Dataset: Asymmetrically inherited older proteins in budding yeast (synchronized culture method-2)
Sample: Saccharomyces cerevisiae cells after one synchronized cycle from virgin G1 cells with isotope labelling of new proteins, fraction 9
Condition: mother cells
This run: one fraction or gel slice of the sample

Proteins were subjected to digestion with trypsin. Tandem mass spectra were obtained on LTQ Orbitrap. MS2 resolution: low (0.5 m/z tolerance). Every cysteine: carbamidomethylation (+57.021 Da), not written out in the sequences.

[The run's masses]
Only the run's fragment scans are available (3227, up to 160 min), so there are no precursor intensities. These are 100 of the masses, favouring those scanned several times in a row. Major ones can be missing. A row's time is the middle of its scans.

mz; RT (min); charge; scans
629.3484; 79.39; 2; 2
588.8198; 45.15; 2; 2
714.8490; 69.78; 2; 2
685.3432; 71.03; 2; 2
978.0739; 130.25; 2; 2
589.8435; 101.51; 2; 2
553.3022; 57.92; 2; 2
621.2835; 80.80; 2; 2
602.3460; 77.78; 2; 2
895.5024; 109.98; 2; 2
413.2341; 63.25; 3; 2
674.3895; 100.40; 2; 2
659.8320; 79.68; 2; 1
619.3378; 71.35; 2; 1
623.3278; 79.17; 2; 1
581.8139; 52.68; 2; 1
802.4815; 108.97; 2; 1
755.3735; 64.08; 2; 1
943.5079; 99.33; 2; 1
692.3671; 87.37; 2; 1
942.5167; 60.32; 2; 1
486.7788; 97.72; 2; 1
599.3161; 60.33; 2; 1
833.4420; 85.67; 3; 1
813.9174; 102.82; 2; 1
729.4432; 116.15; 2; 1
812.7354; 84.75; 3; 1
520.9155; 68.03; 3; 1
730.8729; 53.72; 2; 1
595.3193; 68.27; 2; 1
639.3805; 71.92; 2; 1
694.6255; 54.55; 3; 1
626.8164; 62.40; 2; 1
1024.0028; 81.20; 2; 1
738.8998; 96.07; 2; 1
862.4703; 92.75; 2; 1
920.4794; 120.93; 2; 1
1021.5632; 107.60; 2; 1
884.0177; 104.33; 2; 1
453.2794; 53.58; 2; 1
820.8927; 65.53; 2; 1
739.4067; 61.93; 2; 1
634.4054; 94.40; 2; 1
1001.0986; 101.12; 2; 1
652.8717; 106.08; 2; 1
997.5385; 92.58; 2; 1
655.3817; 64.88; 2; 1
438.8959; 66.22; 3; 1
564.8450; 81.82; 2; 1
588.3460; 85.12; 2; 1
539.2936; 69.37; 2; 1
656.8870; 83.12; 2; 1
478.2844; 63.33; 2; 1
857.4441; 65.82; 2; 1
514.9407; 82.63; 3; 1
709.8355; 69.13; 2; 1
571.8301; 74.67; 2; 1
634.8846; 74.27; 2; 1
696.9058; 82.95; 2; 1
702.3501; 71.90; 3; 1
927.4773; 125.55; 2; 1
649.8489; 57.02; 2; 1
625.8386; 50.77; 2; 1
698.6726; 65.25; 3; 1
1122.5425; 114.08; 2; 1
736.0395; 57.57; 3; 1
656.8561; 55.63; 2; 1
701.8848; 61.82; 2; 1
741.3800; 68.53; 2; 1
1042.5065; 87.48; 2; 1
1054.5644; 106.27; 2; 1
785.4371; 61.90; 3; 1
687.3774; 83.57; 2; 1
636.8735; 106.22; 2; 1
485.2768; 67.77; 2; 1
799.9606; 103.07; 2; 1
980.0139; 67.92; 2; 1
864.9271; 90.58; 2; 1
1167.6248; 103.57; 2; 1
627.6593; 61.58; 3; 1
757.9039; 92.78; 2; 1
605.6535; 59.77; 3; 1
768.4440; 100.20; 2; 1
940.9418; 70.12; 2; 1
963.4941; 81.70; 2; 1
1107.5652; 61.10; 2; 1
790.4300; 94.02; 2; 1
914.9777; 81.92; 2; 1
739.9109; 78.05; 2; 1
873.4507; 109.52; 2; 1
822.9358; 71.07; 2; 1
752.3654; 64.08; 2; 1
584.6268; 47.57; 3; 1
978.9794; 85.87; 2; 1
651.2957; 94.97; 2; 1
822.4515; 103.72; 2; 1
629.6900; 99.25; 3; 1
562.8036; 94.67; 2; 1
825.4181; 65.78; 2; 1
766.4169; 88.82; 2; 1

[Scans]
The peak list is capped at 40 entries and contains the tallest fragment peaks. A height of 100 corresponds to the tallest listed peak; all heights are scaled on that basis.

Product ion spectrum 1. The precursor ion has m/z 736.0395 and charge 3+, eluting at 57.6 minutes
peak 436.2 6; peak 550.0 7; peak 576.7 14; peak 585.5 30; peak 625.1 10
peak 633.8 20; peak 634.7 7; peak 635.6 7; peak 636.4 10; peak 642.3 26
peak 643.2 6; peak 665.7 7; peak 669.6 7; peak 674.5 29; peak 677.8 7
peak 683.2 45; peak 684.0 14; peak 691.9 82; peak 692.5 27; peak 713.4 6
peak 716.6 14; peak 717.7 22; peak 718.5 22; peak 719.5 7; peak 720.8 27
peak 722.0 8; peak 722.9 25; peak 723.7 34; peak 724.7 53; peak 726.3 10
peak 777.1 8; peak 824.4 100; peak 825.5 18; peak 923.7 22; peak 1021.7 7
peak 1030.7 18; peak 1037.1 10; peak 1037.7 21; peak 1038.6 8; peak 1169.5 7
Assigned peaks:
550.0: b10++
585.5: b11++
636.4: y6
642.3: b12++
691.9: b13++
723.7: y7
824.4: y8
825.5: y8 isotope
923.7: y9
1037.7: y10
1038.6: y10 isotope
1169.5: b11
Peptide call: ISESTHNTNNANVTSADALIK(+6), strong, 90%
Source protein: Eukaryotic peptide chain release factor GTP-binding subunit (SUP35, P05453)

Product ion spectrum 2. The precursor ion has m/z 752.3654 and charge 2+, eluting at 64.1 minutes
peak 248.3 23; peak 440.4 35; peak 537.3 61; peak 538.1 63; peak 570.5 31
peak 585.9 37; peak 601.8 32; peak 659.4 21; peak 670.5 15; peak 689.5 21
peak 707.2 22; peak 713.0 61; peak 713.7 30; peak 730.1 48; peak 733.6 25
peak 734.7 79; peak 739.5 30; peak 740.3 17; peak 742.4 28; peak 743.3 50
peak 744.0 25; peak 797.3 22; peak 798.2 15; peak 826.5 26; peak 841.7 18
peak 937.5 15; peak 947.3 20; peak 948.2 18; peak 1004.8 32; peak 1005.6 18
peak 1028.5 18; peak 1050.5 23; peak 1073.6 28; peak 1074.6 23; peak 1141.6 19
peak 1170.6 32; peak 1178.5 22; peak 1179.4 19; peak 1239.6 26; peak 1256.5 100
Assigned peaks:
248.3: y2
585.9: y10++
659.4: y11++
689.5: y6
743.3: precursor-H2O++
797.3: b6-H2O
826.5: y7
937.5: y8-NH3
1028.5: b8
1141.6: b9
1170.6: y10
1239.6: b10-NH3
1256.5: b10
Peptide call: WFSEQHNVLDTK, very strong, 99%
Source protein: Signal peptidase complex subunit 2 (SPC2, Q04969)

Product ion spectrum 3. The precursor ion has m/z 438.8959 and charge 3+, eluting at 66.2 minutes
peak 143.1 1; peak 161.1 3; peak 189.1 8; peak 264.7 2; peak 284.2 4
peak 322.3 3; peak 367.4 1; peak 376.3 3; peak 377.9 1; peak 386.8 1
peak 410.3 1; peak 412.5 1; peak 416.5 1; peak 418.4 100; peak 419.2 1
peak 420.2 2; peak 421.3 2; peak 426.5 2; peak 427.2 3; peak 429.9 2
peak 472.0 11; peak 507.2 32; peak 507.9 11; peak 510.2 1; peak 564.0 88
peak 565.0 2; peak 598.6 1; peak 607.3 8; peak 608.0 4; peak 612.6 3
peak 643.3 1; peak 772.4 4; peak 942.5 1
Assigned peaks:
161.1: a2
189.1: b2
284.2: b3-H2O
322.3: y5++
376.3: y10+++
472.0: y8++
507.2: y9++
564.0: y10++
607.3: y11++
772.4: y6
942.5: y8
Peptide call: TSIAAVEDHIMK, very strong, 99%
Source protein: 5'-3' exoribonuclease 1 (XRN1, P22147)

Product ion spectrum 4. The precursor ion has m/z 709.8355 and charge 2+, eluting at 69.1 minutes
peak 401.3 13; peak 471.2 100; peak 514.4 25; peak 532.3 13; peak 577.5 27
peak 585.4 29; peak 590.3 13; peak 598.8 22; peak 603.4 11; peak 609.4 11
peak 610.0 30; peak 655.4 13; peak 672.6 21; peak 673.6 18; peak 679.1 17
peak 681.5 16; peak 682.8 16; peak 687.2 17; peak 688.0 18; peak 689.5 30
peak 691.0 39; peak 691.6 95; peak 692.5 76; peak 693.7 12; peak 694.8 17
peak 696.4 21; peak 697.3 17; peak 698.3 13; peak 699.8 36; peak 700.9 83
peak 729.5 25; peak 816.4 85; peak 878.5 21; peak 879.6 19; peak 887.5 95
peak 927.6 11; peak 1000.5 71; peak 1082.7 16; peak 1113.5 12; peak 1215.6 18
Assigned peaks:
401.3: b4-H2O
514.4: b5-H2O
532.3: b5
585.4: b6-H2O
603.4: b6
700.9: precursor-H2O++
729.5: y6
816.4: y7
887.5: y8
1000.5: y9
1082.7: b10-H2O
1113.5: y10
1215.6: b11
Peptide call: FGTILASCSYDGK, very strong, 99%
Source protein: Protein transport protein SEC13 (SEC13, Q04491)

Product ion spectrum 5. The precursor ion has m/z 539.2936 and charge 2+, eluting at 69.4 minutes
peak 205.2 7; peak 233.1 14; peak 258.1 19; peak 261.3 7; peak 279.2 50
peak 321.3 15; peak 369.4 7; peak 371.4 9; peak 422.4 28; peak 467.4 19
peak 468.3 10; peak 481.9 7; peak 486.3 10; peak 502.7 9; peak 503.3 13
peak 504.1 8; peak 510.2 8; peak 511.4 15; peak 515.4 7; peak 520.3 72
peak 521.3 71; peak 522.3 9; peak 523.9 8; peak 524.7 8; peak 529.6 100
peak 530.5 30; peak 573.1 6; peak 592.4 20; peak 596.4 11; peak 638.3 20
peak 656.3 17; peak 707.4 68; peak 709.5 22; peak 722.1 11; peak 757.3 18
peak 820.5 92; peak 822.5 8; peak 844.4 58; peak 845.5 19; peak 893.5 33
Assigned peaks:
258.1: b3
261.3: y5++
321.3: y3
371.4: b4
422.4: y4
467.4: y9++
486.3: b5
503.3: y5-H2O
521.3: y5
522.3: y5 isotope
592.4: y6
638.3: b7-H2O
656.3: b7
707.4: y7
757.3: b8
820.5: y8
844.4: b9
845.5: b9 isotope
Peptide call: SGILDAVTSSK, very strong, 99%
Source protein: DNA-directed RNA polymerase I subunit RPA190 (RPA190, P10964)

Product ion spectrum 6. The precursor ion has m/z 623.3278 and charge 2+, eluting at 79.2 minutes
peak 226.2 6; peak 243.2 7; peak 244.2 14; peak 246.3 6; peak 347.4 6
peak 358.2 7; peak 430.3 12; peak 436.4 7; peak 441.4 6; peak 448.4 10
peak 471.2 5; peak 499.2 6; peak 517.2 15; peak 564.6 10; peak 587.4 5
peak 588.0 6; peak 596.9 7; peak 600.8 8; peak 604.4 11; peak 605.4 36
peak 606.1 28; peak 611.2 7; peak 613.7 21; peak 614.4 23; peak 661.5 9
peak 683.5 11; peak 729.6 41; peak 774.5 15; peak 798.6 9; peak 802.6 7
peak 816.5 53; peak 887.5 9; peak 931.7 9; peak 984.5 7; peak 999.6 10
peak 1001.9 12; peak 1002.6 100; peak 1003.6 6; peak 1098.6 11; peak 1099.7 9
Assigned peaks:
226.2: b2-H2O
244.2: b2
347.4: y3
430.3: b3
448.4: y4
499.2: b4-H2O
517.2: b4
729.6: y7
798.6: b7 or y8-H2O
816.5: y8
1002.6: y9
1003.6: y9 isotope
1099.7: b10
Peptide call: DQWSPALTLSK, very strong, 99%
Source protein: Ubiquitin-conjugating enzyme E2 4 (UBC4, P15731) (or a close relative)

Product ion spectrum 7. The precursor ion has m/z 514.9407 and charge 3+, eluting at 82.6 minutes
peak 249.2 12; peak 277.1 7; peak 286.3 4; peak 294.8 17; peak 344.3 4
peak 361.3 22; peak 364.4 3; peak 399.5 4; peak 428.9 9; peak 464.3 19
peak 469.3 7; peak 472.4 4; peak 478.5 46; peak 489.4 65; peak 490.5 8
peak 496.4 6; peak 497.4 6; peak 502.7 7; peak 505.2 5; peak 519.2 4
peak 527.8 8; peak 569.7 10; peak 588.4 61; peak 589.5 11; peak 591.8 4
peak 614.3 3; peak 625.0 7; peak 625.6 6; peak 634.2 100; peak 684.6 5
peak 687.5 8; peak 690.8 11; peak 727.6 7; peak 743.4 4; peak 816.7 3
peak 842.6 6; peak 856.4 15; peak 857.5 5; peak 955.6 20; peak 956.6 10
Assigned peaks:
294.8: y4++
361.3: y2
364.4: b6++
428.9: b7++
464.3: y7-H2O++
472.4: y3-NH3
478.5: b8++
489.4: y3
490.5: y3 isotope
527.8: b9++
588.4: y4
589.5: y4 isotope
591.8: b10++
687.5: y5
727.6: b6
816.7: y6
856.4: b7
857.5: b7 isotope
955.6: b8
956.6: b8 isotope
Peptide call: IFHTVEEVVQWR, very strong, 99%
Source protein: Pantoate--beta-alanine ligase (PAN6, P40459)

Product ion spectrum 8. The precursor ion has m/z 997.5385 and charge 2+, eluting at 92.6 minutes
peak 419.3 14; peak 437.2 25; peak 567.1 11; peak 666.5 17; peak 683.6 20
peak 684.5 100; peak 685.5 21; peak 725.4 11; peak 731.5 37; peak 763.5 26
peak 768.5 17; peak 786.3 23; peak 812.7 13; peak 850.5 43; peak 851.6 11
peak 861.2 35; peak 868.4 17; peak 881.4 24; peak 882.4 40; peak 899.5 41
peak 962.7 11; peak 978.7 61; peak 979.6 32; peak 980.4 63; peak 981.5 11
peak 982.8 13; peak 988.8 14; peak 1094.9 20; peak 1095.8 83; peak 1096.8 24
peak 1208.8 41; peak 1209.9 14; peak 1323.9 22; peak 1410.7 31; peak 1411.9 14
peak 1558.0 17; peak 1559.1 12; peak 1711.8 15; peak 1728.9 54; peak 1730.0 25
Assigned peaks:
419.3: b3-H2O
437.2: b3
786.3: b6
812.7: y7
861.2: y15++
881.4: b7-H2O
899.5: b7
988.8: precursor-H2O++
1095.8: y10
1096.8: y10 isotope
1208.8: y11
1209.9: y11 isotope
1323.9: y12
1410.7: y13
1411.9: y13 isotope
1558.0: y14
1559.1: y14 isotope
1728.9: b15
1730.0: b15 isotope
Peptide call: CIYFSDIVPSK(+6)PLSDLK(+6), very strong, 99%
Source protein: Alpha-1,2-mannosyltransferase MNN5 (MNN5, P46982)

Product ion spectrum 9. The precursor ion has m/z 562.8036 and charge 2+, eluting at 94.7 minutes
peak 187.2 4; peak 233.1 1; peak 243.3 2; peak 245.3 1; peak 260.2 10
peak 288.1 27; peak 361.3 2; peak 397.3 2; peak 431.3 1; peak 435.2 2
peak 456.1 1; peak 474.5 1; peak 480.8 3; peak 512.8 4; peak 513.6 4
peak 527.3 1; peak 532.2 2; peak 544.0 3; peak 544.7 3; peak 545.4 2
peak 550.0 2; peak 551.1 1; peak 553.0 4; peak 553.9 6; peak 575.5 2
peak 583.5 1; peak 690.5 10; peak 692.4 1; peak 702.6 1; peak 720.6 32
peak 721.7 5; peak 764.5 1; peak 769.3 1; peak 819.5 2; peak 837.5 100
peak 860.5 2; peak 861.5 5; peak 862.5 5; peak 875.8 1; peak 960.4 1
Assigned peaks:
260.2: y2
288.1: b2
361.3: y3
435.2: b3
553.9: precursor-H2O++
575.5: y5
690.5: y6
819.5: y7-H2O
837.5: y7
Peptide call: TWFDTLTIK, very strong, 99%
Source protein: Glycine dehydrogenase (decarboxylating), mitochondrial (GCV2, P49095)

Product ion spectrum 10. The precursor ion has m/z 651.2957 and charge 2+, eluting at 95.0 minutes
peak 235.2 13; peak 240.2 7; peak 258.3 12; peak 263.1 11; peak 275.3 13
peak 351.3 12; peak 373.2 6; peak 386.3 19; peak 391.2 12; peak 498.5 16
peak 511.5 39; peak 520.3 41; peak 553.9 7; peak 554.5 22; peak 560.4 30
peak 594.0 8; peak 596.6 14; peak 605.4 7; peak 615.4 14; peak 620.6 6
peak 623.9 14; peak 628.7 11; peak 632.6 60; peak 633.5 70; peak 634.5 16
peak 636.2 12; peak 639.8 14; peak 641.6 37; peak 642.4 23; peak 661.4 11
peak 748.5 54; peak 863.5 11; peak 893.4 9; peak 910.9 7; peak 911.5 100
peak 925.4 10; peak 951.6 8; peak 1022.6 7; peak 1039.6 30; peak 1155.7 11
Assigned peaks:
235.2: a2
263.1: b2
351.3: y3
373.2: b3-H2O
391.2: b3
498.5: y4
511.5: y8-H2O++
520.3: y8++
554.5: b4
594.0: y9++
642.4: precursor-H2O++
661.4: y5
748.5: y6
911.5: y7
951.6: b7
1022.6: y8-NH3
1039.6: y8
1155.7: b9
Peptide call: DFQYSYFGFK, very strong, 99%
Source protein: Ribonucleoside-diphosphate reductase large chain 1 (RNR1, P21524)

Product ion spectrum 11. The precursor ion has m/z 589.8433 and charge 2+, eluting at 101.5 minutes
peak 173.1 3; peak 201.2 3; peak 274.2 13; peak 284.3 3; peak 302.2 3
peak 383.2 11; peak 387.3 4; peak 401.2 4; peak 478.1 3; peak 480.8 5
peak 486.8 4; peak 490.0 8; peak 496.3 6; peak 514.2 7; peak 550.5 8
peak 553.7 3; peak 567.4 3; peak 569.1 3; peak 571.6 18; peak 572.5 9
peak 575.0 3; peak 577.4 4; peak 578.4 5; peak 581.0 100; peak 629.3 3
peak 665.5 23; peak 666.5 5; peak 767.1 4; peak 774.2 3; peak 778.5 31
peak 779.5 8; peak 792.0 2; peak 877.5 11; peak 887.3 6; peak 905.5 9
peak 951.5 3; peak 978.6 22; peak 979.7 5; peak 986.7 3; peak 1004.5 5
Assigned peaks:
173.1: a2
201.2: b2
274.2: y2 or a3
284.3: b3-H2O
302.2: b3
383.2: b4-H2O
387.3: y3
401.2: b4
490.0: y8++
496.3: b5-H2O
514.2: b5
550.5: y4
581.0: precursor-H2O++
629.3: b6
665.5: y5
666.5: y5 isotope
778.5: y6
779.5: y6 isotope
877.5: y7
905.5: b8
978.6: y8
979.7: y8 isotope
986.7: b9-H2O
1004.5: b9
Peptide call: SLTVLDYLVR, very strong, 99%
Source protein: Epsin-2 (ENT2, Q05785)

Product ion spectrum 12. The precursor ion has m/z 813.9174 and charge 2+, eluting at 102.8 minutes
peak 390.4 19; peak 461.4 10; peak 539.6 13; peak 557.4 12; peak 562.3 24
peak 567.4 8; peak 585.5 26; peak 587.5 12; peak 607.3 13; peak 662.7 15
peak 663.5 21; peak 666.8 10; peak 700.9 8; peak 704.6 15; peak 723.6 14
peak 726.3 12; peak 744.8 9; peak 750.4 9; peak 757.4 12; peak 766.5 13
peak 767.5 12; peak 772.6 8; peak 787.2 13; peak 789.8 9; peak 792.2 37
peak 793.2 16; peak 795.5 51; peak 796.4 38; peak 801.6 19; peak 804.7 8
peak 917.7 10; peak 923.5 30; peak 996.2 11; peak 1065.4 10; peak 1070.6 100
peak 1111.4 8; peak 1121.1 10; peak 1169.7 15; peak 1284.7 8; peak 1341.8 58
Assigned peaks:
390.4: y3
461.4: y4
557.4: b5
562.3: y5
585.5: y10++
663.5: y6
704.6: b6
804.7: precursor-H2O++
923.5: y8
1070.6: y9
1169.7: y10
1284.7: y11
1341.8: y12
Peptide call: WVGDVFIFTTATNR, very strong, 99%
Source protein: Coatomer subunit beta' (SEC27, P41811)

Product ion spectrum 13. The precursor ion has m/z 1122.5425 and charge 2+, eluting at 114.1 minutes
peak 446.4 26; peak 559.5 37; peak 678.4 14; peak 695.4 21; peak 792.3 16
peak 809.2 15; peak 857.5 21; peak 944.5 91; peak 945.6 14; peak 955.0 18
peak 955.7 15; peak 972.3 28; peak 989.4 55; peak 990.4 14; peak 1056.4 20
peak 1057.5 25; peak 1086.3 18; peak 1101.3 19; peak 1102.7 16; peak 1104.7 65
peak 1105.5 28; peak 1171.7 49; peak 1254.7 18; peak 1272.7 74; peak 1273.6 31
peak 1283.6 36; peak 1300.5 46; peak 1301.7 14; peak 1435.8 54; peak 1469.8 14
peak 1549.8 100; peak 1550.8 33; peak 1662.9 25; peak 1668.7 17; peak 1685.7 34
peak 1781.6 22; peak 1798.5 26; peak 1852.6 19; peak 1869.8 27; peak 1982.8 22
Assigned peaks:
446.4: y4
559.5: y5
678.4: b5-NH3
695.4: b5
792.3: b6-NH3
809.2: b6
857.5: y8
944.5: y9
945.6: y9 isotope
972.3: b7
1056.4: b8-NH3
1057.5: y10
1171.7: y11
1254.7: y12-H2O
1272.7: y12
1273.6: y12 isotope
1300.5: b10
1301.7: b10 isotope
1435.8: y13
1549.8: y14
1550.8: y14 isotope
1662.9: y15
1668.7: b14-NH3
1685.7: b14
1869.8: b16
1982.8: b17
Peptide call: NCCFINYTNISNAILALDK, very strong, 99%
Source protein: RNA-binding protein MRN1 (MRN1, Q08925)

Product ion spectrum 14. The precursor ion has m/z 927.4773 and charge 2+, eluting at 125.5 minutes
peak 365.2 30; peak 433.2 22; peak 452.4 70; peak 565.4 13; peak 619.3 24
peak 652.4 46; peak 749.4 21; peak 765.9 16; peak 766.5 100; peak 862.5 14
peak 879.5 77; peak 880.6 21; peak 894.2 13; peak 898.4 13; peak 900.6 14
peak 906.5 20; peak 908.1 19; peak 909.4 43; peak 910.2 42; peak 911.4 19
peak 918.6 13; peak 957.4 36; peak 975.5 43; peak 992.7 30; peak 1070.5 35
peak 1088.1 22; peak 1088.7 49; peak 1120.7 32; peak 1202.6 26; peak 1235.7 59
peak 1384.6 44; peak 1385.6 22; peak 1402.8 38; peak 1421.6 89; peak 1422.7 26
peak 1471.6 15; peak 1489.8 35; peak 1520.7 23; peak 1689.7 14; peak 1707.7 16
Assigned peaks:
365.2: y3
433.2: b4
452.4: y4
565.4: y5
619.3: b5
652.4: y6
749.4: y7-NH3
766.5: y7
862.5: b7
879.5: y8
880.6: y8 isotope
918.6: precursor-H2O++
957.4: b8-H2O
975.5: b8
992.7: y9
1070.5: b9-H2O
1088.7: b9
1120.7: y10
1202.6: b10
1235.7: y11
1402.8: b12
1421.6: y12
1422.7: y12 isotope
1489.8: b13
1520.7: y13
1689.7: b15-H2O
Peptide call: SFVVWDQIINSISSMK, very strong, 99%
Source protein: Aminopeptidase 2, mitochondrial (APE2, P32454)

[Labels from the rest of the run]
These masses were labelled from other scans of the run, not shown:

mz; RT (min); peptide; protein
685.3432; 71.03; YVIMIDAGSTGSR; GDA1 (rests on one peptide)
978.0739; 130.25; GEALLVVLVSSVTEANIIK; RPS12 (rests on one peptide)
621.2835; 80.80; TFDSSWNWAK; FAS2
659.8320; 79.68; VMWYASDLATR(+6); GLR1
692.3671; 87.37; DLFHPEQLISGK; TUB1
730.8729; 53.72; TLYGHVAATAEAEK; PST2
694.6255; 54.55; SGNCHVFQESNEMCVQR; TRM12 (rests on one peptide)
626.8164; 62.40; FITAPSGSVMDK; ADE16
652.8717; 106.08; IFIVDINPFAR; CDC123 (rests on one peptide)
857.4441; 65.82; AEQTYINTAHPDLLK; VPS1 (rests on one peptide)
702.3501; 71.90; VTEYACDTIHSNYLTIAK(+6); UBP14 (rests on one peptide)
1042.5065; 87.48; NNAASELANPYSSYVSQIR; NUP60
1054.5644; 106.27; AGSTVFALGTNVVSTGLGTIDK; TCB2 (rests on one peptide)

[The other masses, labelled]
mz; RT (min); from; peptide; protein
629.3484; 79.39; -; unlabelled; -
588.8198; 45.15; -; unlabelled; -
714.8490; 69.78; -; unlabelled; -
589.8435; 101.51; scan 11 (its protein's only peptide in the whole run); SLTVLDYLVR; ENT2 (rests on one peptide)
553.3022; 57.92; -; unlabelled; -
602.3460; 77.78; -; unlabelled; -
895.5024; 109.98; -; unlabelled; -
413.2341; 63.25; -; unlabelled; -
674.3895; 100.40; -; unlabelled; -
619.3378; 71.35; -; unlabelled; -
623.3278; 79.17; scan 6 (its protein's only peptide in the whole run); DQWSPALTLSK; UBC4 (or a close relative) (rests on one peptide)
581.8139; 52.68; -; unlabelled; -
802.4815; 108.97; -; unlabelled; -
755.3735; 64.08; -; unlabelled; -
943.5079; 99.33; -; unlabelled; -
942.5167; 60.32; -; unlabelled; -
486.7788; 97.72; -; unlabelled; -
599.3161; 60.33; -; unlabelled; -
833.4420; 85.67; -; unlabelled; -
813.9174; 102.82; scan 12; WVGDVFIFTTATNR; SEC27
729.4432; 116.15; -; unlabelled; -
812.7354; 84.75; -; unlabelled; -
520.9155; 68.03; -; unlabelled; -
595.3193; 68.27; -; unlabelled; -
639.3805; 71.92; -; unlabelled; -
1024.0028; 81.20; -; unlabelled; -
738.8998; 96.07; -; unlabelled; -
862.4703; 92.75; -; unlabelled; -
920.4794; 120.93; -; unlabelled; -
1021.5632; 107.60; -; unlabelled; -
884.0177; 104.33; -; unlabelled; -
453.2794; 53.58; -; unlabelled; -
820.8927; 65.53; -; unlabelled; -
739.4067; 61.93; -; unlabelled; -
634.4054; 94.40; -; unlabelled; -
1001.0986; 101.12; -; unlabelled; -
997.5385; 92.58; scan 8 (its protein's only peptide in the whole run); CIYFSDIVPSK(+6)PLSDLK(+6); MNN5 (rests on one peptide)
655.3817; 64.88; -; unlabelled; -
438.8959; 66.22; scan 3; TSIAAVEDHIMK; XRN1
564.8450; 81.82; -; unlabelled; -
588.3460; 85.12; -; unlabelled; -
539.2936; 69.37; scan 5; SGILDAVTSSK; RPA190
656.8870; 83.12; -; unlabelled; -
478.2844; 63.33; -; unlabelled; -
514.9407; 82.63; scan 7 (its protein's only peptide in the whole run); IFHTVEEVVQWR; PAN6 (rests on one peptide)
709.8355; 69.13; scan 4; FGTILASCSYDGK; SEC13
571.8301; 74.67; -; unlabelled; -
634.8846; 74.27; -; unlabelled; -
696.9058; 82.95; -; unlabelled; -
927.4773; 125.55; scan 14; SFVVWDQIINSISSMK; APE2
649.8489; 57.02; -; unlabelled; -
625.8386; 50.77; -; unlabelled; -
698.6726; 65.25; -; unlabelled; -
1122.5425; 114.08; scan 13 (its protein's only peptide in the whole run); NCCFINYTNISNAILALDK; MRN1 (rests on one peptide)
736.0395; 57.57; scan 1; ISESTHNTNNANVTSADALIK(+6); SUP35
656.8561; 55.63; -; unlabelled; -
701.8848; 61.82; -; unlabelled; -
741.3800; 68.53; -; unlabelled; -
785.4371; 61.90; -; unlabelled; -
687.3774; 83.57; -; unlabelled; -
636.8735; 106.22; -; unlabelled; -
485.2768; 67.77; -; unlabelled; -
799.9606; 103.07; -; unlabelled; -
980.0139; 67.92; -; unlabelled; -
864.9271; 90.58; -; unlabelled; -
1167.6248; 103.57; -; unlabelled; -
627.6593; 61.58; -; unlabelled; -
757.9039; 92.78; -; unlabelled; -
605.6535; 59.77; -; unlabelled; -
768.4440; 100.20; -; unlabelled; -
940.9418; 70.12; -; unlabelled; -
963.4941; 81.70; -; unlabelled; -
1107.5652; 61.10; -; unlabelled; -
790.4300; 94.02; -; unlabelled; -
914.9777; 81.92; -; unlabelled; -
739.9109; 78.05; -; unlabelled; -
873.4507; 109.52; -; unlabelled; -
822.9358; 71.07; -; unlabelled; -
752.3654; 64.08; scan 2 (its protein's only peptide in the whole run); WFSEQHNVLDTK; SPC2 (rests on one peptide)
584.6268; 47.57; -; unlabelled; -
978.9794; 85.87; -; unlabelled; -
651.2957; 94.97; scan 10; DFQYSYFGFK; RNR1
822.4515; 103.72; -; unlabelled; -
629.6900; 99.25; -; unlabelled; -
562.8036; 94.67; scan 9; TWFDTLTIK; GCV2
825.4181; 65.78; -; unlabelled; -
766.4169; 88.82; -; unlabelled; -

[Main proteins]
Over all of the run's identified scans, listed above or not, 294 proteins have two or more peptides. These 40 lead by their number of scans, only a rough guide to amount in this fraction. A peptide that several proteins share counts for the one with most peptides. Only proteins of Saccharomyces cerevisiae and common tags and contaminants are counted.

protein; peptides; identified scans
Phosphoglycerate kinase (PGK1, P00560); 3; 43
Fructose-bisphosphate aldolase (FBA1, P14540); 5; 29
Alcohol dehydrogenase 1 (ADH1, P00330); 3; 28
Pyruvate kinase 1 (CDC19, P00549); 6; 27
Heat shock protein SSA1 (SSA1, P10591); 7; 20
Fatty acid synthase subunit alpha (FAS2, P19097); 12; 17
Enolase 2 (ENO2, P00925); 4; 14
Pyruvate decarboxylase isozyme 1 (PDC1, P06169); 4; 13
Multifunctional protein URA2 (URA2, P07259); 11; 11
Elongation factor 2 (EFT1, P32324); 8; 11
Acetyl-CoA carboxylase (ACC1, Q00955); 9; 10
Glyceraldehyde-3-phosphate dehydrogenase 3 (TDH3, P00359); 3; 10
ATP synthase subunit beta, mitochondrial (ATP2, P00830); 7; 9
Flavohemoprotein (YHB1, P39676); 5; 9
Fatty acid synthase subunit beta (FAS1, P07149); 8; 8
Ribosome-associated molecular chaperone SSB2 (SSB2, P40150); 6; 8
Isoleucine--tRNA ligase, cytoplasmic (ILS1, P09436); 6; 8
Cell wall mannoprotein HSP150 (HSP150, P32478); 6; 7
Glucose-6-phosphate isomerase (PGI1, P12709); 5; 7
Small ribosomal subunit protein eS21A (RPS21A, P0C0V8); 2; 7
eIF-2-alpha kinase activator GCN1 (GCN1, P33892); 6; 6
Cystathionine beta-synthase (CYS4, P32582); 5; 6
ATP synthase subunit 5, mitochondrial (ATP5, P09457); 5; 6
Saccharopepsin (PEP4, P07267); 5; 6
Coatomer subunit alpha (COP1, P53622); 5; 6
Malate synthase 1 (MLS1, P30952); 5; 6
Glutathione reductase (GLR1, P41921); 5; 6
ATP-dependent molecular chaperone HSC82 (HSC82, P15108) (or a close relative); 5; 6
Importin subunit beta-4 (KAP123, P40069); 5; 6
Non-selective voltage-gated ion channel 1 (POR1, P04840); 5; 6
5-methyltetrahydropteroyltriglutamate--homocysteine methyltransferase (MET6, P05694); 5; 6
NAD-specific glutamate dehydrogenase (GDH2, P33327); 5; 6
Import motor subunit, mitochondrial (SSC1, P0CS90); 5; 6
Ribosome-associated complex subunit SSZ1 (SSZ1, P38788); 4; 6
ATP synthase subunit alpha, mitochondrial (ATP1, P07251); 4; 6
Glycogen phosphorylase (GPH1, P06738); 4; 6
Hexokinase-2 (HXK2, P04807); 4; 6
Aconitate hydratase, mitochondrial (ACO1, P19414); 4; 6
Phosphoribosylformylglycinamidine synthase (ADE6, P38972); 4; 6
Eukaryotic peptide chain release factor GTP-binding subunit (SUP35, P05453); 3; 6